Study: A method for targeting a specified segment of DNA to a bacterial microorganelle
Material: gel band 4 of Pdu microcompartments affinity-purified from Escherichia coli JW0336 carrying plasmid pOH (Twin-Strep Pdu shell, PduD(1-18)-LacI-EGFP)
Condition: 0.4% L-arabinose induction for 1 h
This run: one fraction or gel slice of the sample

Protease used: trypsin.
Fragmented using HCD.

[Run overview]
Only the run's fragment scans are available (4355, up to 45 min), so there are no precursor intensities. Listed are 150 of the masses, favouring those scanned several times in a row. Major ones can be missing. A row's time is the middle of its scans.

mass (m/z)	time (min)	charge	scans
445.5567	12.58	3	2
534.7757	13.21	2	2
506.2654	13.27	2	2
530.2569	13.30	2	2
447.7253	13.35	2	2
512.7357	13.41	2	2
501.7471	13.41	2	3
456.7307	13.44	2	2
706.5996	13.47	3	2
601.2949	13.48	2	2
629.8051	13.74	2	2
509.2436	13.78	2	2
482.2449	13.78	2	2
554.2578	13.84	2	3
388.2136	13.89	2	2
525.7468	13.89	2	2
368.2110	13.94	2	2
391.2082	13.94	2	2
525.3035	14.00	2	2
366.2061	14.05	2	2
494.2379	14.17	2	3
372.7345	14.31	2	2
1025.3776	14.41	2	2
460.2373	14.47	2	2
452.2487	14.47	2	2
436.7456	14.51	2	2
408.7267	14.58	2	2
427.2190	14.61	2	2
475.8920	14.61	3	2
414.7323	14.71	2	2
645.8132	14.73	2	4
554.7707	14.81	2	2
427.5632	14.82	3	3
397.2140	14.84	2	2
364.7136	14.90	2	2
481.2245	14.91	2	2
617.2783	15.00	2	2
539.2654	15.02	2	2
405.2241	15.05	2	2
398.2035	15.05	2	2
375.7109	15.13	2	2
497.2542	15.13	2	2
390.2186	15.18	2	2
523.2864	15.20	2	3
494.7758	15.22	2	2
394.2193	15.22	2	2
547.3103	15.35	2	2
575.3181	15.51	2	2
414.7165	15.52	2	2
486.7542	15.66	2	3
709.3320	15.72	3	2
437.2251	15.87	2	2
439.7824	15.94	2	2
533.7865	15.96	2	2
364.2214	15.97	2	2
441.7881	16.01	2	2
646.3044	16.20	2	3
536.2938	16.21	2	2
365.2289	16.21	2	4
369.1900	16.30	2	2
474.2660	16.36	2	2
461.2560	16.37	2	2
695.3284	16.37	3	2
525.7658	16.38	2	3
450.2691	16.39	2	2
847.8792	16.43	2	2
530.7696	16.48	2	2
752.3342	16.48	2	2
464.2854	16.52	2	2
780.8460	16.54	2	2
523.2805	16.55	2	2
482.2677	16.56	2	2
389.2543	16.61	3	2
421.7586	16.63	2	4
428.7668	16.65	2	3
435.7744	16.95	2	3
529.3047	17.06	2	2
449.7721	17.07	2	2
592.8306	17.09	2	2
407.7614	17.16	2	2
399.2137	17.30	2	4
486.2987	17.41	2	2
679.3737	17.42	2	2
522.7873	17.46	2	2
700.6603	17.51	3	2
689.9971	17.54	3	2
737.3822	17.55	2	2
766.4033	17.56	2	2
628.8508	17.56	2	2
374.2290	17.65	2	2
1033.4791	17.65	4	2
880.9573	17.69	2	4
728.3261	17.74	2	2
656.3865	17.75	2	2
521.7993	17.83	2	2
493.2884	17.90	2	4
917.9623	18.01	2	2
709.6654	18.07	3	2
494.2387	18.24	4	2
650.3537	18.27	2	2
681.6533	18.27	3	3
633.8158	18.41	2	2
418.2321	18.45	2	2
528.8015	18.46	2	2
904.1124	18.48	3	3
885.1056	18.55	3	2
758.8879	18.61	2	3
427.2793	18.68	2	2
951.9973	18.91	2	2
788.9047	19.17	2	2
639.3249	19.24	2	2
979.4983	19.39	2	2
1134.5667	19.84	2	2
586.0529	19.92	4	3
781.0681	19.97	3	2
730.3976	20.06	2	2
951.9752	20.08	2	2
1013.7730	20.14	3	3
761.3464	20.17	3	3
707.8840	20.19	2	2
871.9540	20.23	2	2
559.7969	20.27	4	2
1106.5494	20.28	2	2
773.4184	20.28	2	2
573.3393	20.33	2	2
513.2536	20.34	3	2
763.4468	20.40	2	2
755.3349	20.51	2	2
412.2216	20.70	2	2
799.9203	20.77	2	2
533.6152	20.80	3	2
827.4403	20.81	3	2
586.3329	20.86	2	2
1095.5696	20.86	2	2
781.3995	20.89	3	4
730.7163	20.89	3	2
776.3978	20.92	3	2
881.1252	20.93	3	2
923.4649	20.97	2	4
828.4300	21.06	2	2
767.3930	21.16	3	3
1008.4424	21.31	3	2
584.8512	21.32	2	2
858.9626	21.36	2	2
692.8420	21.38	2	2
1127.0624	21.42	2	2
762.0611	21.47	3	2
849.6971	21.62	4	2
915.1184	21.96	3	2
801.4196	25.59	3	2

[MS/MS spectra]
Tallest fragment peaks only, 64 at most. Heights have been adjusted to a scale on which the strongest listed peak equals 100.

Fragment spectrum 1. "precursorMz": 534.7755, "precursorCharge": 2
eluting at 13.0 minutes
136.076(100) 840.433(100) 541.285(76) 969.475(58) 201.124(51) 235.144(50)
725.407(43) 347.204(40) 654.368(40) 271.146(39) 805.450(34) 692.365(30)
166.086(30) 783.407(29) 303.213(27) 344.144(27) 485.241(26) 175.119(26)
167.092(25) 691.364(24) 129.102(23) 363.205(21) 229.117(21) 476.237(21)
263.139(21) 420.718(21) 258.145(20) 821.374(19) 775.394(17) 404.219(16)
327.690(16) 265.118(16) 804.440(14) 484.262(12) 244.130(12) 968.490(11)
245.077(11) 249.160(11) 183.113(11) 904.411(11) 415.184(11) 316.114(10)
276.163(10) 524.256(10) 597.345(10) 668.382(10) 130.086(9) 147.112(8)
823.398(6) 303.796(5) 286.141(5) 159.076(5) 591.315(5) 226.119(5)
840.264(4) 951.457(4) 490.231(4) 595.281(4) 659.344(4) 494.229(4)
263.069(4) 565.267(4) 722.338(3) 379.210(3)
Leading candidate: VEDALH(cam)ATR, 90%
From: Chaperonin GroEL (groEL, P0A6F7)
Ion assignments: y(1) at 175.119; a(2) at 201.124; b(2) at 229.117; int(ED) at 245.077; y(4)^2+ at 271.146; y(2) at 276.163; int(EDA) at 316.114; y(5)^2+ at 327.690; b(3) at 344.144; y(3) at 347.204; y(6)^2+ at 363.205; int(ALH(cam)) at 379.210; b(4) at 415.184; y(7)^2+ at 420.718; y(8)-18^2+ at 476.237; y(8)^2+ at 485.241; y(4)-17 at 524.256; y(4) at 541.285; y(5) at 654.368; b(6) at 722.338; y(6) at 725.407; y(7)-17 at 823.398; y(7) at 840.433; y(8)-18 at 951.457; y(8) at 969.475

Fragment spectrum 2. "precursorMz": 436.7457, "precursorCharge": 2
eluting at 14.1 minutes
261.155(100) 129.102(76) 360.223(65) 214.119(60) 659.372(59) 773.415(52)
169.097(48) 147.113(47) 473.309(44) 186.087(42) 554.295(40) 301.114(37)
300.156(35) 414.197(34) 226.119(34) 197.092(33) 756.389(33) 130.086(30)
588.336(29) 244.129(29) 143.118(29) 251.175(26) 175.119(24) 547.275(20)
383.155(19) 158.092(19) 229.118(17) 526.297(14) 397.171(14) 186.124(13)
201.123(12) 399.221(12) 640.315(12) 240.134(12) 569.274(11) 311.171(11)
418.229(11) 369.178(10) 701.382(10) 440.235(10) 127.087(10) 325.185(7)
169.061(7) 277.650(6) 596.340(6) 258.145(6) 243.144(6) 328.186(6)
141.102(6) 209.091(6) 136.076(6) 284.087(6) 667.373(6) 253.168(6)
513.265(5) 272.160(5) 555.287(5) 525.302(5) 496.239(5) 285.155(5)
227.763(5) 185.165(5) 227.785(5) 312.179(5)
Leading candidate: VNADIVNK, 99%
From: Methionine--tRNA ligase (metG, P00959)
Ion assignments: y(1)-18 at 129.102; y(1)-17 at 130.086; y(1) at 147.113; int(NA-28) at 158.092; int(NA) at 186.087; a(2) at 186.124; b(2)-17 at 197.092; int(DI-28) at 201.123; b(2) at 214.119; int(DI) at 229.118; y(2)-18 at 243.144; y(2)-17 at 244.129; y(2) at 261.155; b(3) at 285.155; int(ADI) at 300.156; int(NAD) at 301.114; int(DIV) at 328.186; y(3) at 360.223; b(4)-17 at 383.155; int(ADIV) at 399.221; int(NADI) at 414.197; y(4) at 473.309; b(5)-17 at 496.239; b(5) at 513.265; y(5) at 588.336; y(6) at 659.372; y(7)-17 at 756.389; y(7) at 773.415

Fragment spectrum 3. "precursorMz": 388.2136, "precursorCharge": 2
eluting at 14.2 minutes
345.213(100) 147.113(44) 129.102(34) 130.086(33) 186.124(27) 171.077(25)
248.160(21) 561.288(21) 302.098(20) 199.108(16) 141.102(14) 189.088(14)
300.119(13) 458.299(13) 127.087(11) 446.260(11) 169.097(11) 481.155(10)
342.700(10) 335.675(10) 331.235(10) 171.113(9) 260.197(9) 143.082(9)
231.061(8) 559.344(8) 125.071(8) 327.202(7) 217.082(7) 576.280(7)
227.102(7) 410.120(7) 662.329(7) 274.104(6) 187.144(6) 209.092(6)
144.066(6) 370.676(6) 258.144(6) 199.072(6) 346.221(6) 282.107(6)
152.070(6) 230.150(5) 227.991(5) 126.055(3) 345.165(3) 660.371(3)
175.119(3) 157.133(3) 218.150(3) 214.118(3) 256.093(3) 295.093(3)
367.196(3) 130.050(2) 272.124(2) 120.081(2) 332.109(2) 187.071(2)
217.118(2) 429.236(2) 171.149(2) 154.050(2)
Leading candidate: LTDDLAK, 95% / ITDAVEK, 5%
More than one sequence is compatible with the scan.
From: Protein YhgF (yhgF, P46837)
Ion assignments (first sequence): y(1)-18 at 129.102; y(1)-17 at 130.086; y(1) at 147.113; a(2) at 187.144; y(2) at 218.150; y(3) at 331.235; int(TDD) at 332.109; y(4)-17 at 429.236; y(4) at 446.260; y(5) at 561.288; y(6) at 662.329

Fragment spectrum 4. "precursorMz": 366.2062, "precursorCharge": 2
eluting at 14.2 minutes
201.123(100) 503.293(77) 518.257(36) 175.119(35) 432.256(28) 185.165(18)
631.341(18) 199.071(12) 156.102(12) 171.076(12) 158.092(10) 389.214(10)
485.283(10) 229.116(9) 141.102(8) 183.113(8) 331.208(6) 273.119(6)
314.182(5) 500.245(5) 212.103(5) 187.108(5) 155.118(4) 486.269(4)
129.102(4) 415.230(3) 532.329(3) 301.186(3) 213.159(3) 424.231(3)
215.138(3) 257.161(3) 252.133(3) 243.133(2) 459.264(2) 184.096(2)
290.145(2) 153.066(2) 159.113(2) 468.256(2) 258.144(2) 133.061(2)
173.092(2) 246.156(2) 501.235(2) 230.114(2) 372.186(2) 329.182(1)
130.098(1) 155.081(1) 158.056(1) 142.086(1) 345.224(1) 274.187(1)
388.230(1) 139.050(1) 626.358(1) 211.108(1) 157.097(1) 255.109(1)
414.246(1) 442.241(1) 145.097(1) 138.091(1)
Leading candidate: DIATGVR, 98%
From: Biosynthetic arginine decarboxylase (speA, Q8XCX9)
Ion assignments: int(GV-28) at 129.102; int(AT-28) at 145.097; int(AT-18) at 155.081; int(GV) at 157.097; y(1)-17 at 158.092; int(AT) at 173.092; y(1) at 175.119; a(2) at 201.123; b(2)-18 at 211.108; int(ATG-18) at 212.103; b(2) at 229.116; int(ATG) at 230.114; y(2)-17 at 257.161; int(TGV) at 258.144; y(2) at 274.187; y(3)-17 at 314.182; int(ATGV) at 329.182; y(3) at 331.208; y(4)-18 at 414.246; y(4)-17 at 415.230; y(4) at 432.256; y(5)-18 at 485.283; y(5)-17 at 486.269; y(5) at 503.293

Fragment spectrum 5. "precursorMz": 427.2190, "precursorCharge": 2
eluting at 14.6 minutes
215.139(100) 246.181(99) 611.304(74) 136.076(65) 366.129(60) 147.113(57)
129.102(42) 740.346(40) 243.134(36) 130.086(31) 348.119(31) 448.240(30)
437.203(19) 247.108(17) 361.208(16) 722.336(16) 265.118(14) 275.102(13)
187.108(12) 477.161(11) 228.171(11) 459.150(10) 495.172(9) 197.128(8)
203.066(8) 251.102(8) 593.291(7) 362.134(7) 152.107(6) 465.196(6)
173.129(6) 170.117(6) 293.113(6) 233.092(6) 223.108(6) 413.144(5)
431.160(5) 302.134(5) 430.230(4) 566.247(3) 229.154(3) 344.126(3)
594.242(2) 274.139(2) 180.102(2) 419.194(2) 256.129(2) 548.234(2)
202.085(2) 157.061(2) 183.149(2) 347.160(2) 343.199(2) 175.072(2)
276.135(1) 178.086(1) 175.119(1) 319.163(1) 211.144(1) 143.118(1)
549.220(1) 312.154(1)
Leading candidate: LEYSDVK, 99%
From: Fumarate reductase flavoprotein subunit (frdA, P00363)
Ion assignments: y(1)-18 at 129.102; y(1)-17 at 130.086; Imm-Y at 136.076; y(1) at 147.113; int(SD-28) at 175.072; int(SD) at 203.066; a(2) at 215.139; int(YS-28) at 223.108; y(2)-18 at 228.171; y(2)-17 at 229.154; int(YS-18) at 233.092; b(2) at 243.134; y(2) at 246.181; int(YS) at 251.102; int(EY-28) at 265.118; int(EY-18) at 275.102; int(EY) at 293.113; int(SDV) at 302.134; y(3)-18 at 343.199; int(YSD-18) at 348.119; y(3) at 361.208; int(YSD) at 366.129; y(4)-18 at 430.230; y(4) at 448.240; int(YSDV) at 465.196; int(EYSD) at 495.172; y(5)-18 at 593.291; y(5) at 611.304; y(6)-18 at 722.336; y(6) at 740.346

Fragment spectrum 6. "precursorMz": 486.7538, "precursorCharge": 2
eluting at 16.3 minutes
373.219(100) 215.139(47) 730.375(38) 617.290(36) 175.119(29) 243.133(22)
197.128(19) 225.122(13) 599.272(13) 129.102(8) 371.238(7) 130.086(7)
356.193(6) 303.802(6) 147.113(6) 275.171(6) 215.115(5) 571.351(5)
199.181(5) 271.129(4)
Leading candidate: ELLEDPTR, 98%
From: Dihydrolipoyllysine-residue succinyltransferase component of 2-oxoglutarate dehydrogenase complex (sucB, P0AFG7)
Ion assignments: y(1) at 175.119; a(2) at 215.139; b(2)-18 at 225.122; b(2) at 243.133; y(3)-17 at 356.193; y(3) at 373.219; y(5)-18 at 599.272; y(5) at 617.290; y(6) at 730.375

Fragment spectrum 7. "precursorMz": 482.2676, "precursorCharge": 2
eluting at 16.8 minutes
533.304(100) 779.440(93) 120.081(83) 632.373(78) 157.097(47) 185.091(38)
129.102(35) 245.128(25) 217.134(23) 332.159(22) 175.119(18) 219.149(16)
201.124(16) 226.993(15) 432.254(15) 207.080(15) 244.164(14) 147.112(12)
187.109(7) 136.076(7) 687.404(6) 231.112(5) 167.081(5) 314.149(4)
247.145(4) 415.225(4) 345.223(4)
Leading candidate: SPFVTSGIR, 99%
From: Serine hydroxymethyltransferase (glyA, Q8XA55)
Ion assignments: Imm-F at 120.081; a(2) at 157.097; b(2)-18 at 167.081; y(1) at 175.119; b(2) at 185.091; int(VT) at 201.124; int(PF-28) at 217.134; int(FV-28) at 219.149; int(PF) at 245.128; int(FV) at 247.145; b(3)-18 at 314.149; b(3) at 332.159; y(3) at 345.223; y(4)-17 at 415.225; y(4) at 432.254; y(5) at 533.304; y(6) at 632.373; y(7) at 779.440

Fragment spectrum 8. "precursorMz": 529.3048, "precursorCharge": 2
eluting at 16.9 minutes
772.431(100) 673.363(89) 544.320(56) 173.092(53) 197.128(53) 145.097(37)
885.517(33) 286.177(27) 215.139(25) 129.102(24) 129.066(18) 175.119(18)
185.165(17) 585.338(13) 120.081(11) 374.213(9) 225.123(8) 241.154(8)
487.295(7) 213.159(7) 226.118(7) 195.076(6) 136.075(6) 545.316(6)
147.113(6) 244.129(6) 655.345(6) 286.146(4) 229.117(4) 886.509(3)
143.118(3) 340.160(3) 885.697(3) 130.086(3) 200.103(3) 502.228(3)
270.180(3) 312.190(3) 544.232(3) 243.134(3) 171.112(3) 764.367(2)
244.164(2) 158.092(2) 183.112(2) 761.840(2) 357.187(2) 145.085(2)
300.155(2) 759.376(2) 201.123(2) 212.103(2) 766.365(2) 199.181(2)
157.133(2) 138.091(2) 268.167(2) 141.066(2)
Leading candidate: TAIVEGLAQR, 99%
From: Chaperone protein ClpB (clpB, P63285)
Ion assignments: int(GL-28) at 143.118; a(2) at 145.097; y(1)-17 at 158.092; int(GL) at 171.112; b(2) at 173.092; y(1) at 175.119; int(IV-28) at 185.165; int(AQ) at 200.103; int(VE-28) at 201.123; int(IV) at 213.159; int(VE) at 229.117; b(3)-18 at 268.167; b(3) at 286.177; int(EGL) at 300.155; y(3)-17 at 357.187; y(3) at 374.213; y(4) at 487.295; y(5) at 544.320; y(6) at 673.363; y(7) at 772.431; y(8) at 885.517

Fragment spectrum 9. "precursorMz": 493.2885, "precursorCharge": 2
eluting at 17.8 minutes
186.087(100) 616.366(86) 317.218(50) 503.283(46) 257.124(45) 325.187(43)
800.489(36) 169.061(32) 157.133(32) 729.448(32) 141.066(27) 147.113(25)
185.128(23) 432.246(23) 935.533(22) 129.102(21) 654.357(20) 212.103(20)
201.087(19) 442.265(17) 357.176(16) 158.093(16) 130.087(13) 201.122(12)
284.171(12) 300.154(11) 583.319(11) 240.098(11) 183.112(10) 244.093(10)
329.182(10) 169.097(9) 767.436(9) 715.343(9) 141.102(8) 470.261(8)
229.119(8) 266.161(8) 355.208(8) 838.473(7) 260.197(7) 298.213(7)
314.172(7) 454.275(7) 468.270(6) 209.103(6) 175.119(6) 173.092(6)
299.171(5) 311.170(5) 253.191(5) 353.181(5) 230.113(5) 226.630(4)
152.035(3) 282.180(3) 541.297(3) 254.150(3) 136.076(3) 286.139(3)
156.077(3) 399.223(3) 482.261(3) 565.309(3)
Leading candidate: ANALLADGLK, 99%
From: Phosphoglucomutase (pgm, P36938)
Ion assignments: y(1)-18 at 129.102; y(1)-17 at 130.087; y(1) at 147.113; int(AL-28) at 157.133; a(2) at 158.093; b(2)-17 at 169.061; int(AL) at 185.128; b(2) at 186.087; b(3)-17 at 240.098; int(ADG) at 244.093; b(3) at 257.124; y(2) at 260.197; int(DGL) at 286.139; int(ALL) at 298.213; int(NAL) at 299.171; int(LAD) at 300.154; y(3) at 317.218; b(4)-17 at 353.181; int(LADG) at 357.176; y(4) at 432.246; y(5) at 503.283; y(6) at 616.366; y(7) at 729.448; y(8) at 800.489

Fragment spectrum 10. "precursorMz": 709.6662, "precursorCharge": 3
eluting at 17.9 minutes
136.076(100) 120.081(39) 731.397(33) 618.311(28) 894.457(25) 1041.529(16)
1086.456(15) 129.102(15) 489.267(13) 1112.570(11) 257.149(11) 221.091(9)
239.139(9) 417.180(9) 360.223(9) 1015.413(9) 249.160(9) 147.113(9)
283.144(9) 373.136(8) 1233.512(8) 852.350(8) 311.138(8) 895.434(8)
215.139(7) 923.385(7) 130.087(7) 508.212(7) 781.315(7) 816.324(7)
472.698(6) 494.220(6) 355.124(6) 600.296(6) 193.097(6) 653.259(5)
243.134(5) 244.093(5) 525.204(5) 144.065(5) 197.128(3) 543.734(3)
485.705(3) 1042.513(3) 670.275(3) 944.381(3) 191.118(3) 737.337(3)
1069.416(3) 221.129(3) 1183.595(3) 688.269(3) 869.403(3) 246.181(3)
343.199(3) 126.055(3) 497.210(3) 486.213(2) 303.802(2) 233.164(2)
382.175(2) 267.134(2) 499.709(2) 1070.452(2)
Leading candidate: YGENSHQQAAFYIEENVK, 99%
From: Bifunctional purine biosynthesis protein PurH (purH, P15639)
Ion assignments: Imm-F at 120.081; y(1)-18 at 129.102; y(1)-17 at 130.087; Imm-Y at 136.076; y(1) at 147.113; a(2) at 193.097; int(IE-28) at 215.139; b(2) at 221.091; int(IE) at 243.134; int(EN) at 244.093; y(2) at 246.181; int(FY-28) at 283.144; int(FY) at 311.138; y(3)-17 at 343.199; int(EEN-18) at 355.124; y(3) at 360.223; int(EEN) at 373.136; int(AFY) at 382.175; b(8)^2+ at 472.698; y(4) at 489.267; b(9)-17^2+ at 499.709; b(9)^2+ at 508.212; b(10)^2+ at 543.734; y(5)-18 at 600.296; y(5) at 618.311; b(6) at 688.269; y(6) at 731.397; b(7) at 816.324; y(7) at 894.457; b(8) at 944.381; b(9) at 1015.413; y(8) at 1041.529; b(10)-17 at 1069.416; b(10) at 1086.456; y(9) at 1112.570; y(10) at 1183.595; b(11) at 1233.512

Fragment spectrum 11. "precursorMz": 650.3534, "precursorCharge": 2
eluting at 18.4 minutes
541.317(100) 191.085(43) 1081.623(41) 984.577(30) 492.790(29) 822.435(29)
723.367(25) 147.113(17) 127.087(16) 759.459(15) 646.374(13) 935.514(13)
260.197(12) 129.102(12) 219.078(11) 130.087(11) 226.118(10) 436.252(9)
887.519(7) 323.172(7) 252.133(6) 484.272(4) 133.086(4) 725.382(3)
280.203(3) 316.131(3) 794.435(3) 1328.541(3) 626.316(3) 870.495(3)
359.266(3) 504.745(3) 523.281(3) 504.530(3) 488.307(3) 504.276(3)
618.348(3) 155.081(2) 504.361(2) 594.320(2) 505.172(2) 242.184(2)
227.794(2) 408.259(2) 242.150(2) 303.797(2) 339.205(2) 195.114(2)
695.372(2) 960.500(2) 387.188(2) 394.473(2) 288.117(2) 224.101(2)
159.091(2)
Leading candidate: M(ox)APPQISAEVLK, 99%
From: Chaperone protein DnaK (dnaK, P0A6Z0)
Ion assignments: y(1)-18 at 129.102; y(1)-17 at 130.087; y(1) at 147.113; b(2)-64 at 155.081; a(2) at 191.085; int(PP) at 195.114; b(2) at 219.078; int(PQ) at 226.118; int(QI) at 242.150; y(2)-18 at 242.184; b(3)-64 at 252.133; y(2) at 260.197; int(SAE) at 288.117; b(3) at 316.131; int(PPQ) at 323.172; int(PQI) at 339.205; y(3) at 359.266; int(SAEV) at 387.188; int(PPQI) at 436.252; y(9)-17^2+ at 484.272; y(4) at 488.307; y(9)^2+ at 492.790; y(10)^2+ at 541.317; int(PPQISA) at 594.320; int(PQISAE) at 626.316; y(6) at 646.374; y(7) at 759.459; y(8)-17 at 870.495; y(8) at 887.519; y(9) at 984.577; y(10) at 1081.623

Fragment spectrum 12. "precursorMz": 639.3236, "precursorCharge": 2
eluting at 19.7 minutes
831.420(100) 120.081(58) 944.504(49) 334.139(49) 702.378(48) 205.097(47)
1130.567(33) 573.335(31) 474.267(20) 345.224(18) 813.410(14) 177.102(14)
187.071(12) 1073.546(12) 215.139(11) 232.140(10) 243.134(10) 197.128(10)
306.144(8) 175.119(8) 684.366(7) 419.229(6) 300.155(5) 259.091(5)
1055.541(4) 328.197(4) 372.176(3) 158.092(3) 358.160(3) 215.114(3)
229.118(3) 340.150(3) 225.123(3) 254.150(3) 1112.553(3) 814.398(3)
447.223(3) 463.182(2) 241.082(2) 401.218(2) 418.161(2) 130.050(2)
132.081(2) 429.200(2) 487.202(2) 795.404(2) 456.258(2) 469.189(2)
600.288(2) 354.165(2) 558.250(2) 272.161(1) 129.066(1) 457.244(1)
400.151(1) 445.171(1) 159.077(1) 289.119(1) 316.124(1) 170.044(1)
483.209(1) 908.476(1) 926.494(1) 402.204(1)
Leading candidate: FGEIEEVELGR, 99%
From: Dihydrolipoyllysine-residue acetyltransferase component of pyruvate dehydrogenase complex (aceF, P06959)
Ion assignments: Imm-F at 120.081; y(1)-17 at 158.092; int(GE-28) at 159.077; y(1) at 175.119; a(2) at 177.102; int(GE) at 187.071; b(2) at 205.097; y(2)-17 at 215.114; int(EI-28) at 215.139; int(EI-18) at 225.123; int(EV) at 229.118; y(2) at 232.140; int(EE-18) at 241.082; int(EI) at 243.134; int(EE) at 259.091; int(GEI) at 300.155; a(3) at 306.144; y(3)-17 at 328.197; b(3) at 334.139; int(EEV-18) at 340.150; y(3) at 345.224; int(EIE-18) at 354.165; int(EEV) at 358.160; int(EIE) at 372.176; a(4) at 419.229; int(GEIE) at 429.200; b(4) at 447.223; y(4)-18 at 456.258; y(4)-17 at 457.244; y(4) at 474.267; int(EEVE) at 487.202; b(5)-18 at 558.250; y(5) at 573.335; y(6)-18 at 684.366; y(6) at 702.378; y(7)-18 at 813.410; y(7)-17 at 814.398; y(7) at 831.420; y(8)-18 at 926.494; y(8) at 944.504; y(9)-18 at 1055.541; y(9) at 1073.546; y(10)-18 at 1112.553; y(10) at 1130.567

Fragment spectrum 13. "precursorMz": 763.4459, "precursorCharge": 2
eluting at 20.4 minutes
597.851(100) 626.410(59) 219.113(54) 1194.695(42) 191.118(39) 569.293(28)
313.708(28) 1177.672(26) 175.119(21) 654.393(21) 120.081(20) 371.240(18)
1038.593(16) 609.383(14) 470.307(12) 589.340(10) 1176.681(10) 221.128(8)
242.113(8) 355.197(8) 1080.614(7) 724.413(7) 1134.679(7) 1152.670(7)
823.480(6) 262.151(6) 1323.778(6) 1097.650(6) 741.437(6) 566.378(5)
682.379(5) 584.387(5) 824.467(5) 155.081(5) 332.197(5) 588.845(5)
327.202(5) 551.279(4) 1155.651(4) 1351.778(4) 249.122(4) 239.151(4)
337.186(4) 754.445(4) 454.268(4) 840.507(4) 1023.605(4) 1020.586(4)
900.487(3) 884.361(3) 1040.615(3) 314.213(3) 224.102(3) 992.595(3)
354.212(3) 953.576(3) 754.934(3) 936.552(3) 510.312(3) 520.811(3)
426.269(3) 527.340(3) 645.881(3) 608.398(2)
Leading candidate: AFLPGSLVDVRPVR, 99%
From: Small ribosomal subunit protein bS1 (rpsA, P0AG69)
Ion assignments: Imm-F at 120.081; int(PG) at 155.081; y(1) at 175.119; a(2) at 191.118; b(2) at 219.113; int(PGS-18) at 224.102; int(PGS) at 242.113; b(3) at 332.197; y(3)-17 at 354.212; int(LPGS) at 355.197; y(3) at 371.240; int(PGSLV) at 454.268; y(4)-17 at 510.312; y(9)^2+ at 520.811; y(4) at 527.340; int(PGSLVD) at 569.293; y(11)-18^2+ at 588.845; y(11)-17^2+ at 589.340; y(11)^2+ at 597.851; y(5)-17 at 609.383; y(5) at 626.410; y(12)-17^2+ at 645.881; y(12)^2+ at 654.393; y(6)-17 at 724.413; y(6) at 741.437; prec-18^2+ at 754.445; prec-17^2+ at 754.934; y(7)-17 at 823.480; y(7) at 840.507; b(9) at 900.487; y(9) at 1040.615; y(10)-17 at 1080.614; y(10) at 1097.650; b(11) at 1155.651; y(11)-18 at 1176.681; y(11)-17 at 1177.672; y(11) at 1194.695; a(13) at 1323.778; b(13) at 1351.778

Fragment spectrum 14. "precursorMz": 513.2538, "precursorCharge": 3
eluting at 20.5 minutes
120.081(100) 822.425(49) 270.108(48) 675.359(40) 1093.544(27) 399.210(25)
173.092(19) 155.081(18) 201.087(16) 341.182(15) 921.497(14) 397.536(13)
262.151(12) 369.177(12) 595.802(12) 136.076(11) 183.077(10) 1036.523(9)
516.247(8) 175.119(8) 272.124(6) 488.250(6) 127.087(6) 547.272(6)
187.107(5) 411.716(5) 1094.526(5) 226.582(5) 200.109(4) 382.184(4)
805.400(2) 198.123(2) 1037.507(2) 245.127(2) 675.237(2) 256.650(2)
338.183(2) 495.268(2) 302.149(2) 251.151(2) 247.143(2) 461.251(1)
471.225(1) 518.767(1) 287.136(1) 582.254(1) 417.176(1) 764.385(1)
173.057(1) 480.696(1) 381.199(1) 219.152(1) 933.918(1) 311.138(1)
Leading candidate: EAFPGDVFYLHSR, 99%
From: ATP synthase subunit alpha (atpA, P0ABB2)
Ion assignments: Imm-F at 120.081; int(PG-28) at 127.087; Imm-Y at 136.076; int(PG) at 155.081; int(GD) at 173.057; a(2) at 173.092; y(1) at 175.119; b(2)-18 at 183.077; y(3)^2+ at 200.109; b(2) at 201.087; y(2)-17 at 245.127; int(VF) at 247.143; int(LH) at 251.151; y(4)^2+ at 256.650; y(2) at 262.151; int(PGD) at 270.108; int(GDV) at 272.124; int(FPG) at 302.149; int(FY) at 311.138; y(5)^2+ at 338.183; int(PGDV) at 369.177; y(3)-18 at 381.199; y(3)-17 at 382.184; y(10)^3+ at 397.536; y(3) at 399.210; y(6)^2+ at 411.716; int(FPGD) at 417.176; y(7)^2+ at 461.251; y(4)-17 at 495.268; int(PGDVF) at 516.247; y(8)^2+ at 518.767; y(9)^2+ at 547.272; y(10)^2+ at 595.802; y(5) at 675.359; y(6)-17 at 805.400; y(6) at 822.425; y(7) at 921.497; y(8) at 1036.523; y(9) at 1093.544

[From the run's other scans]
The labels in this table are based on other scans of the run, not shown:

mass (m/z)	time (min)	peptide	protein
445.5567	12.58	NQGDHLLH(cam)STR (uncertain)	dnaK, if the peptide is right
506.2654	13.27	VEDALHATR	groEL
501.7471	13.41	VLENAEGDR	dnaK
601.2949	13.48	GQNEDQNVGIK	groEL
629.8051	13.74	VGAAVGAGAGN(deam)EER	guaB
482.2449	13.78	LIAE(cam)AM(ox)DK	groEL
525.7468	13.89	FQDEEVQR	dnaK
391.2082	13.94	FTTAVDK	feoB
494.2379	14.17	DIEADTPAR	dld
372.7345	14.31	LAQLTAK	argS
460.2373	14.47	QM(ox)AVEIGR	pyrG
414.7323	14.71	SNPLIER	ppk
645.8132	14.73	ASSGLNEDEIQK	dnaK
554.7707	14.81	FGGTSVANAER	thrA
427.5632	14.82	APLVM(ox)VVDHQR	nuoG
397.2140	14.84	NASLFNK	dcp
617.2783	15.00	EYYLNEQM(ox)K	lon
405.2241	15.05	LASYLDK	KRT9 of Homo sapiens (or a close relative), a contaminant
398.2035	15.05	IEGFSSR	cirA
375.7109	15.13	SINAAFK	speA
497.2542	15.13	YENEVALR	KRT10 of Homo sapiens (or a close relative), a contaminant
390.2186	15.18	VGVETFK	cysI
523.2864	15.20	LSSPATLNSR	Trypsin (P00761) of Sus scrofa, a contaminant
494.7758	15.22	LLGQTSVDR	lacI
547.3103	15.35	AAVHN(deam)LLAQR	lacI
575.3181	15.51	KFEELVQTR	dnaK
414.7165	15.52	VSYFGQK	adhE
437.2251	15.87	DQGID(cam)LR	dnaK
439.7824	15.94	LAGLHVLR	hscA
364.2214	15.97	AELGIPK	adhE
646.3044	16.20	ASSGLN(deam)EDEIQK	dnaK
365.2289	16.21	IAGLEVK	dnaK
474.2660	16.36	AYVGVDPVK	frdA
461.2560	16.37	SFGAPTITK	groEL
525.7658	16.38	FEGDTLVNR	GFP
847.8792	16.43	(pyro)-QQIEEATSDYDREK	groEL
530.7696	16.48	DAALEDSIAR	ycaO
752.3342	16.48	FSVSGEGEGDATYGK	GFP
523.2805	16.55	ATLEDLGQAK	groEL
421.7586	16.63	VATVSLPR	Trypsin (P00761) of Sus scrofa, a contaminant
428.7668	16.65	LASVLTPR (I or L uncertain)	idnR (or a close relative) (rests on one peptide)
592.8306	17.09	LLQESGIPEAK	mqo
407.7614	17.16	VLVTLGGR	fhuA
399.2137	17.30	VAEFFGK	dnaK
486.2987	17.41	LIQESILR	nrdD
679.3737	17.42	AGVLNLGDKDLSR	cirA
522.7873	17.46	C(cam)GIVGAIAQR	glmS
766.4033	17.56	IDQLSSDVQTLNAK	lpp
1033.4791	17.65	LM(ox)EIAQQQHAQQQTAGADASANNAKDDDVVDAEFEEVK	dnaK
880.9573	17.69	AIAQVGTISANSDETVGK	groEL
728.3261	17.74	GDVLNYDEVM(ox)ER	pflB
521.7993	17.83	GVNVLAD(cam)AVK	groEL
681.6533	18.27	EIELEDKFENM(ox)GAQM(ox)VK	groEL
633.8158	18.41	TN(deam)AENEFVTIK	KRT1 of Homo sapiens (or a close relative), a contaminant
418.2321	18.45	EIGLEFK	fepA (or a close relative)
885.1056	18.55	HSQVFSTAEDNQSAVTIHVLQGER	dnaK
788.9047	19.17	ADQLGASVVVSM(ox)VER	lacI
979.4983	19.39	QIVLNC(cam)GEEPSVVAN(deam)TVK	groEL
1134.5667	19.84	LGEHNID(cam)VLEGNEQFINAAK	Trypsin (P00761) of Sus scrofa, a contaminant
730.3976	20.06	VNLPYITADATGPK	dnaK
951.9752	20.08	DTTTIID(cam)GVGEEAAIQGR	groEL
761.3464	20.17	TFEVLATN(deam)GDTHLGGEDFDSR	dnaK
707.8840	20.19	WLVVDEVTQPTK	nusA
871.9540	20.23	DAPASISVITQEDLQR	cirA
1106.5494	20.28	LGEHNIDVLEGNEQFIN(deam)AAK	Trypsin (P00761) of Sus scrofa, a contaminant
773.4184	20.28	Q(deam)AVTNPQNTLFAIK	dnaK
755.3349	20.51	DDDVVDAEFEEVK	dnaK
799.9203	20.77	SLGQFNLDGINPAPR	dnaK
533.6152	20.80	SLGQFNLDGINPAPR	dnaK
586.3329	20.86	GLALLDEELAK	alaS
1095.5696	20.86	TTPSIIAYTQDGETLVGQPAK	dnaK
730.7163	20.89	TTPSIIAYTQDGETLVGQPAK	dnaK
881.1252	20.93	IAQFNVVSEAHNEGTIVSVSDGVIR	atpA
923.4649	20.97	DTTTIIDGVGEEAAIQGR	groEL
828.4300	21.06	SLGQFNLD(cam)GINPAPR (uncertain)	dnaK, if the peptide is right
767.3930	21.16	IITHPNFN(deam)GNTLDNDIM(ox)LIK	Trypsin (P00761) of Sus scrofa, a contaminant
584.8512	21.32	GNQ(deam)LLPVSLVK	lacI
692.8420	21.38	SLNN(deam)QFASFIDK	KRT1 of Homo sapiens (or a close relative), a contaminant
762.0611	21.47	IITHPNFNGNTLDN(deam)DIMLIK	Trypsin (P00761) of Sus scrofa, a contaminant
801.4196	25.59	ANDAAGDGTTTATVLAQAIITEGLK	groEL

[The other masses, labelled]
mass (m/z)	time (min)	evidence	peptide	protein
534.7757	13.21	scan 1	VEDALH(cam)ATR	groEL
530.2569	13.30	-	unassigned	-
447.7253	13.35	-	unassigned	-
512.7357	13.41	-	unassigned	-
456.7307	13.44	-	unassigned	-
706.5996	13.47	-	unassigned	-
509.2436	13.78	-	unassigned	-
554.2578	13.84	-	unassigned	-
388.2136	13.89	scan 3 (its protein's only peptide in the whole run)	LTDDLAK	yhgF (rests on one peptide)
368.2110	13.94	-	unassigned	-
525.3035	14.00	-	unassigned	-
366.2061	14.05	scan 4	DIATGVR	speA
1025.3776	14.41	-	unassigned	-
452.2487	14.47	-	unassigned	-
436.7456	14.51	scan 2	VNADIVNK	metG
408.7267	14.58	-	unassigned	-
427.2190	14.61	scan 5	LEYSDVK	frdA
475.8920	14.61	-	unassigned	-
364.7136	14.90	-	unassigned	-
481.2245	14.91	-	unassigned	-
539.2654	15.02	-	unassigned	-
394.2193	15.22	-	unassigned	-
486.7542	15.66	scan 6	ELLEDPTR	sucB
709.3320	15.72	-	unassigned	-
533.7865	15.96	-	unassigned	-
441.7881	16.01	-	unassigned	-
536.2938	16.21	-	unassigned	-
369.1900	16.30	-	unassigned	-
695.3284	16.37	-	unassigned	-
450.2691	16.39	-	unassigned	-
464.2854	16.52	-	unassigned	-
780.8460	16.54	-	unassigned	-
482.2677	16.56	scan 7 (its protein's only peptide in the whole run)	SPFVTSGIR	glyA (rests on one peptide)
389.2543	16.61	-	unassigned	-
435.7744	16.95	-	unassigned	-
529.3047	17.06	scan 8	TAIVEGLAQR	clpB
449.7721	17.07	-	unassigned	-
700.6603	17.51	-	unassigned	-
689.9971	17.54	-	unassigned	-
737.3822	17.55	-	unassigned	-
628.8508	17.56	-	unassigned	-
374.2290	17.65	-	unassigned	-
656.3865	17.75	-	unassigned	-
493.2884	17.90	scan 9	ANALLADGLK	pgm
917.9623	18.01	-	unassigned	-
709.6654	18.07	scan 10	YGENSHQQAAFYIEENVK	purH
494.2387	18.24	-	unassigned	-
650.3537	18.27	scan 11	M(ox)APPQISAEVLK	dnaK
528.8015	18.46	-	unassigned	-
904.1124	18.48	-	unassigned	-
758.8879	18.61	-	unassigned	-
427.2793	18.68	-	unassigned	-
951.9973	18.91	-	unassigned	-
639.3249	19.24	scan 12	FGEIEEVELGR	aceF
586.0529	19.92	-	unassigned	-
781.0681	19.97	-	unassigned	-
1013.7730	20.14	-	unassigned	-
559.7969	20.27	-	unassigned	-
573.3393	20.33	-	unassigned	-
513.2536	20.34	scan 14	EAFPGDVFYLHSR	atpA
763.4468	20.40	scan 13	AFLPGSLVDVRPVR	rpsA
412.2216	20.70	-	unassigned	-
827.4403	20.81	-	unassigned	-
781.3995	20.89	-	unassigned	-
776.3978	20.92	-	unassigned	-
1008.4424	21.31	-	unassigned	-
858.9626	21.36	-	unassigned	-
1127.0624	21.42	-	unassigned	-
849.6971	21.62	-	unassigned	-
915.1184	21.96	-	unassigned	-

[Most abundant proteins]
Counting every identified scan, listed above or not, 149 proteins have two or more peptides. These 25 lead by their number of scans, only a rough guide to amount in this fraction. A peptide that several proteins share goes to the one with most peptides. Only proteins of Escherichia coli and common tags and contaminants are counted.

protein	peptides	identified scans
Chaperone protein DnaK (dnaK, P0A6Z0)	74	191
Chaperonin GroEL (groEL, P0A6F7)	43	115
Formate acetyltransferase 1 (pflB, P09373)	39	72
Phosphoenolpyruvate-protein phosphotransferase (ptsI, P08839)	34	56
Keratin, type II cytoskeletal 1 (KRT1, P04264, Homo sapiens), a common contaminant	33	48
Periplasmic oligopeptide-binding protein OppA (oppA, P23843)	34	43
Keratin, type I cytoskeletal 9 (KRT9, P35527, Homo sapiens), a common contaminant	27	43
ATP synthase subunit alpha (atpA, P0ABB2)	26	43
Transketolase 1 (tktA, P27302)	26	43
Small ribosomal subunit protein bS1 (rpsA, P0AG69)	28	41
Threonine--tRNA ligase (thrS, Q8XE27)	29	36
Dihydrolipoyllysine-residue acetyltransferase component of pyruvate dehydrogenase complex (aceF, P06959)	27	36
Lactose operon repressor (lacI, P03023)	19	36
Elongation factor G (fusA, P0A6N0)	25	35
Chaperone protein HtpG (htpG, P0A6Z5)	27	34
Glutamine--fructose-6-phosphate aminotransferase [isomerizing] (glmS, Q8XEG2)	24	33
Methionine--tRNA ligase (metG, P00959)	25	30
Biosynthetic arginine decarboxylase (speA, Q8XCX9)	22	29
Sulfite reductase [NADPH] hemoprotein beta-component (cysI, P17846)	22	29
Sulfite reductase [NADPH] flavoprotein alpha-component (cysJ, P38038)	21	29
Colicin I receptor (cirA, P17315)	26	28
Keratin, type II cytoskeletal 2 epidermal (KRT2, P35908, Homo sapiens), a common contaminant	25	28
Fumarate reductase flavoprotein subunit (frdA, P00363)	24	28
Keratin, type I cytoskeletal 10 (KRT10, P13645, Homo sapiens), a common contaminant	24	28
Inosine-5'-monophosphate dehydrogenase (guaB, P0ADG8)	20	28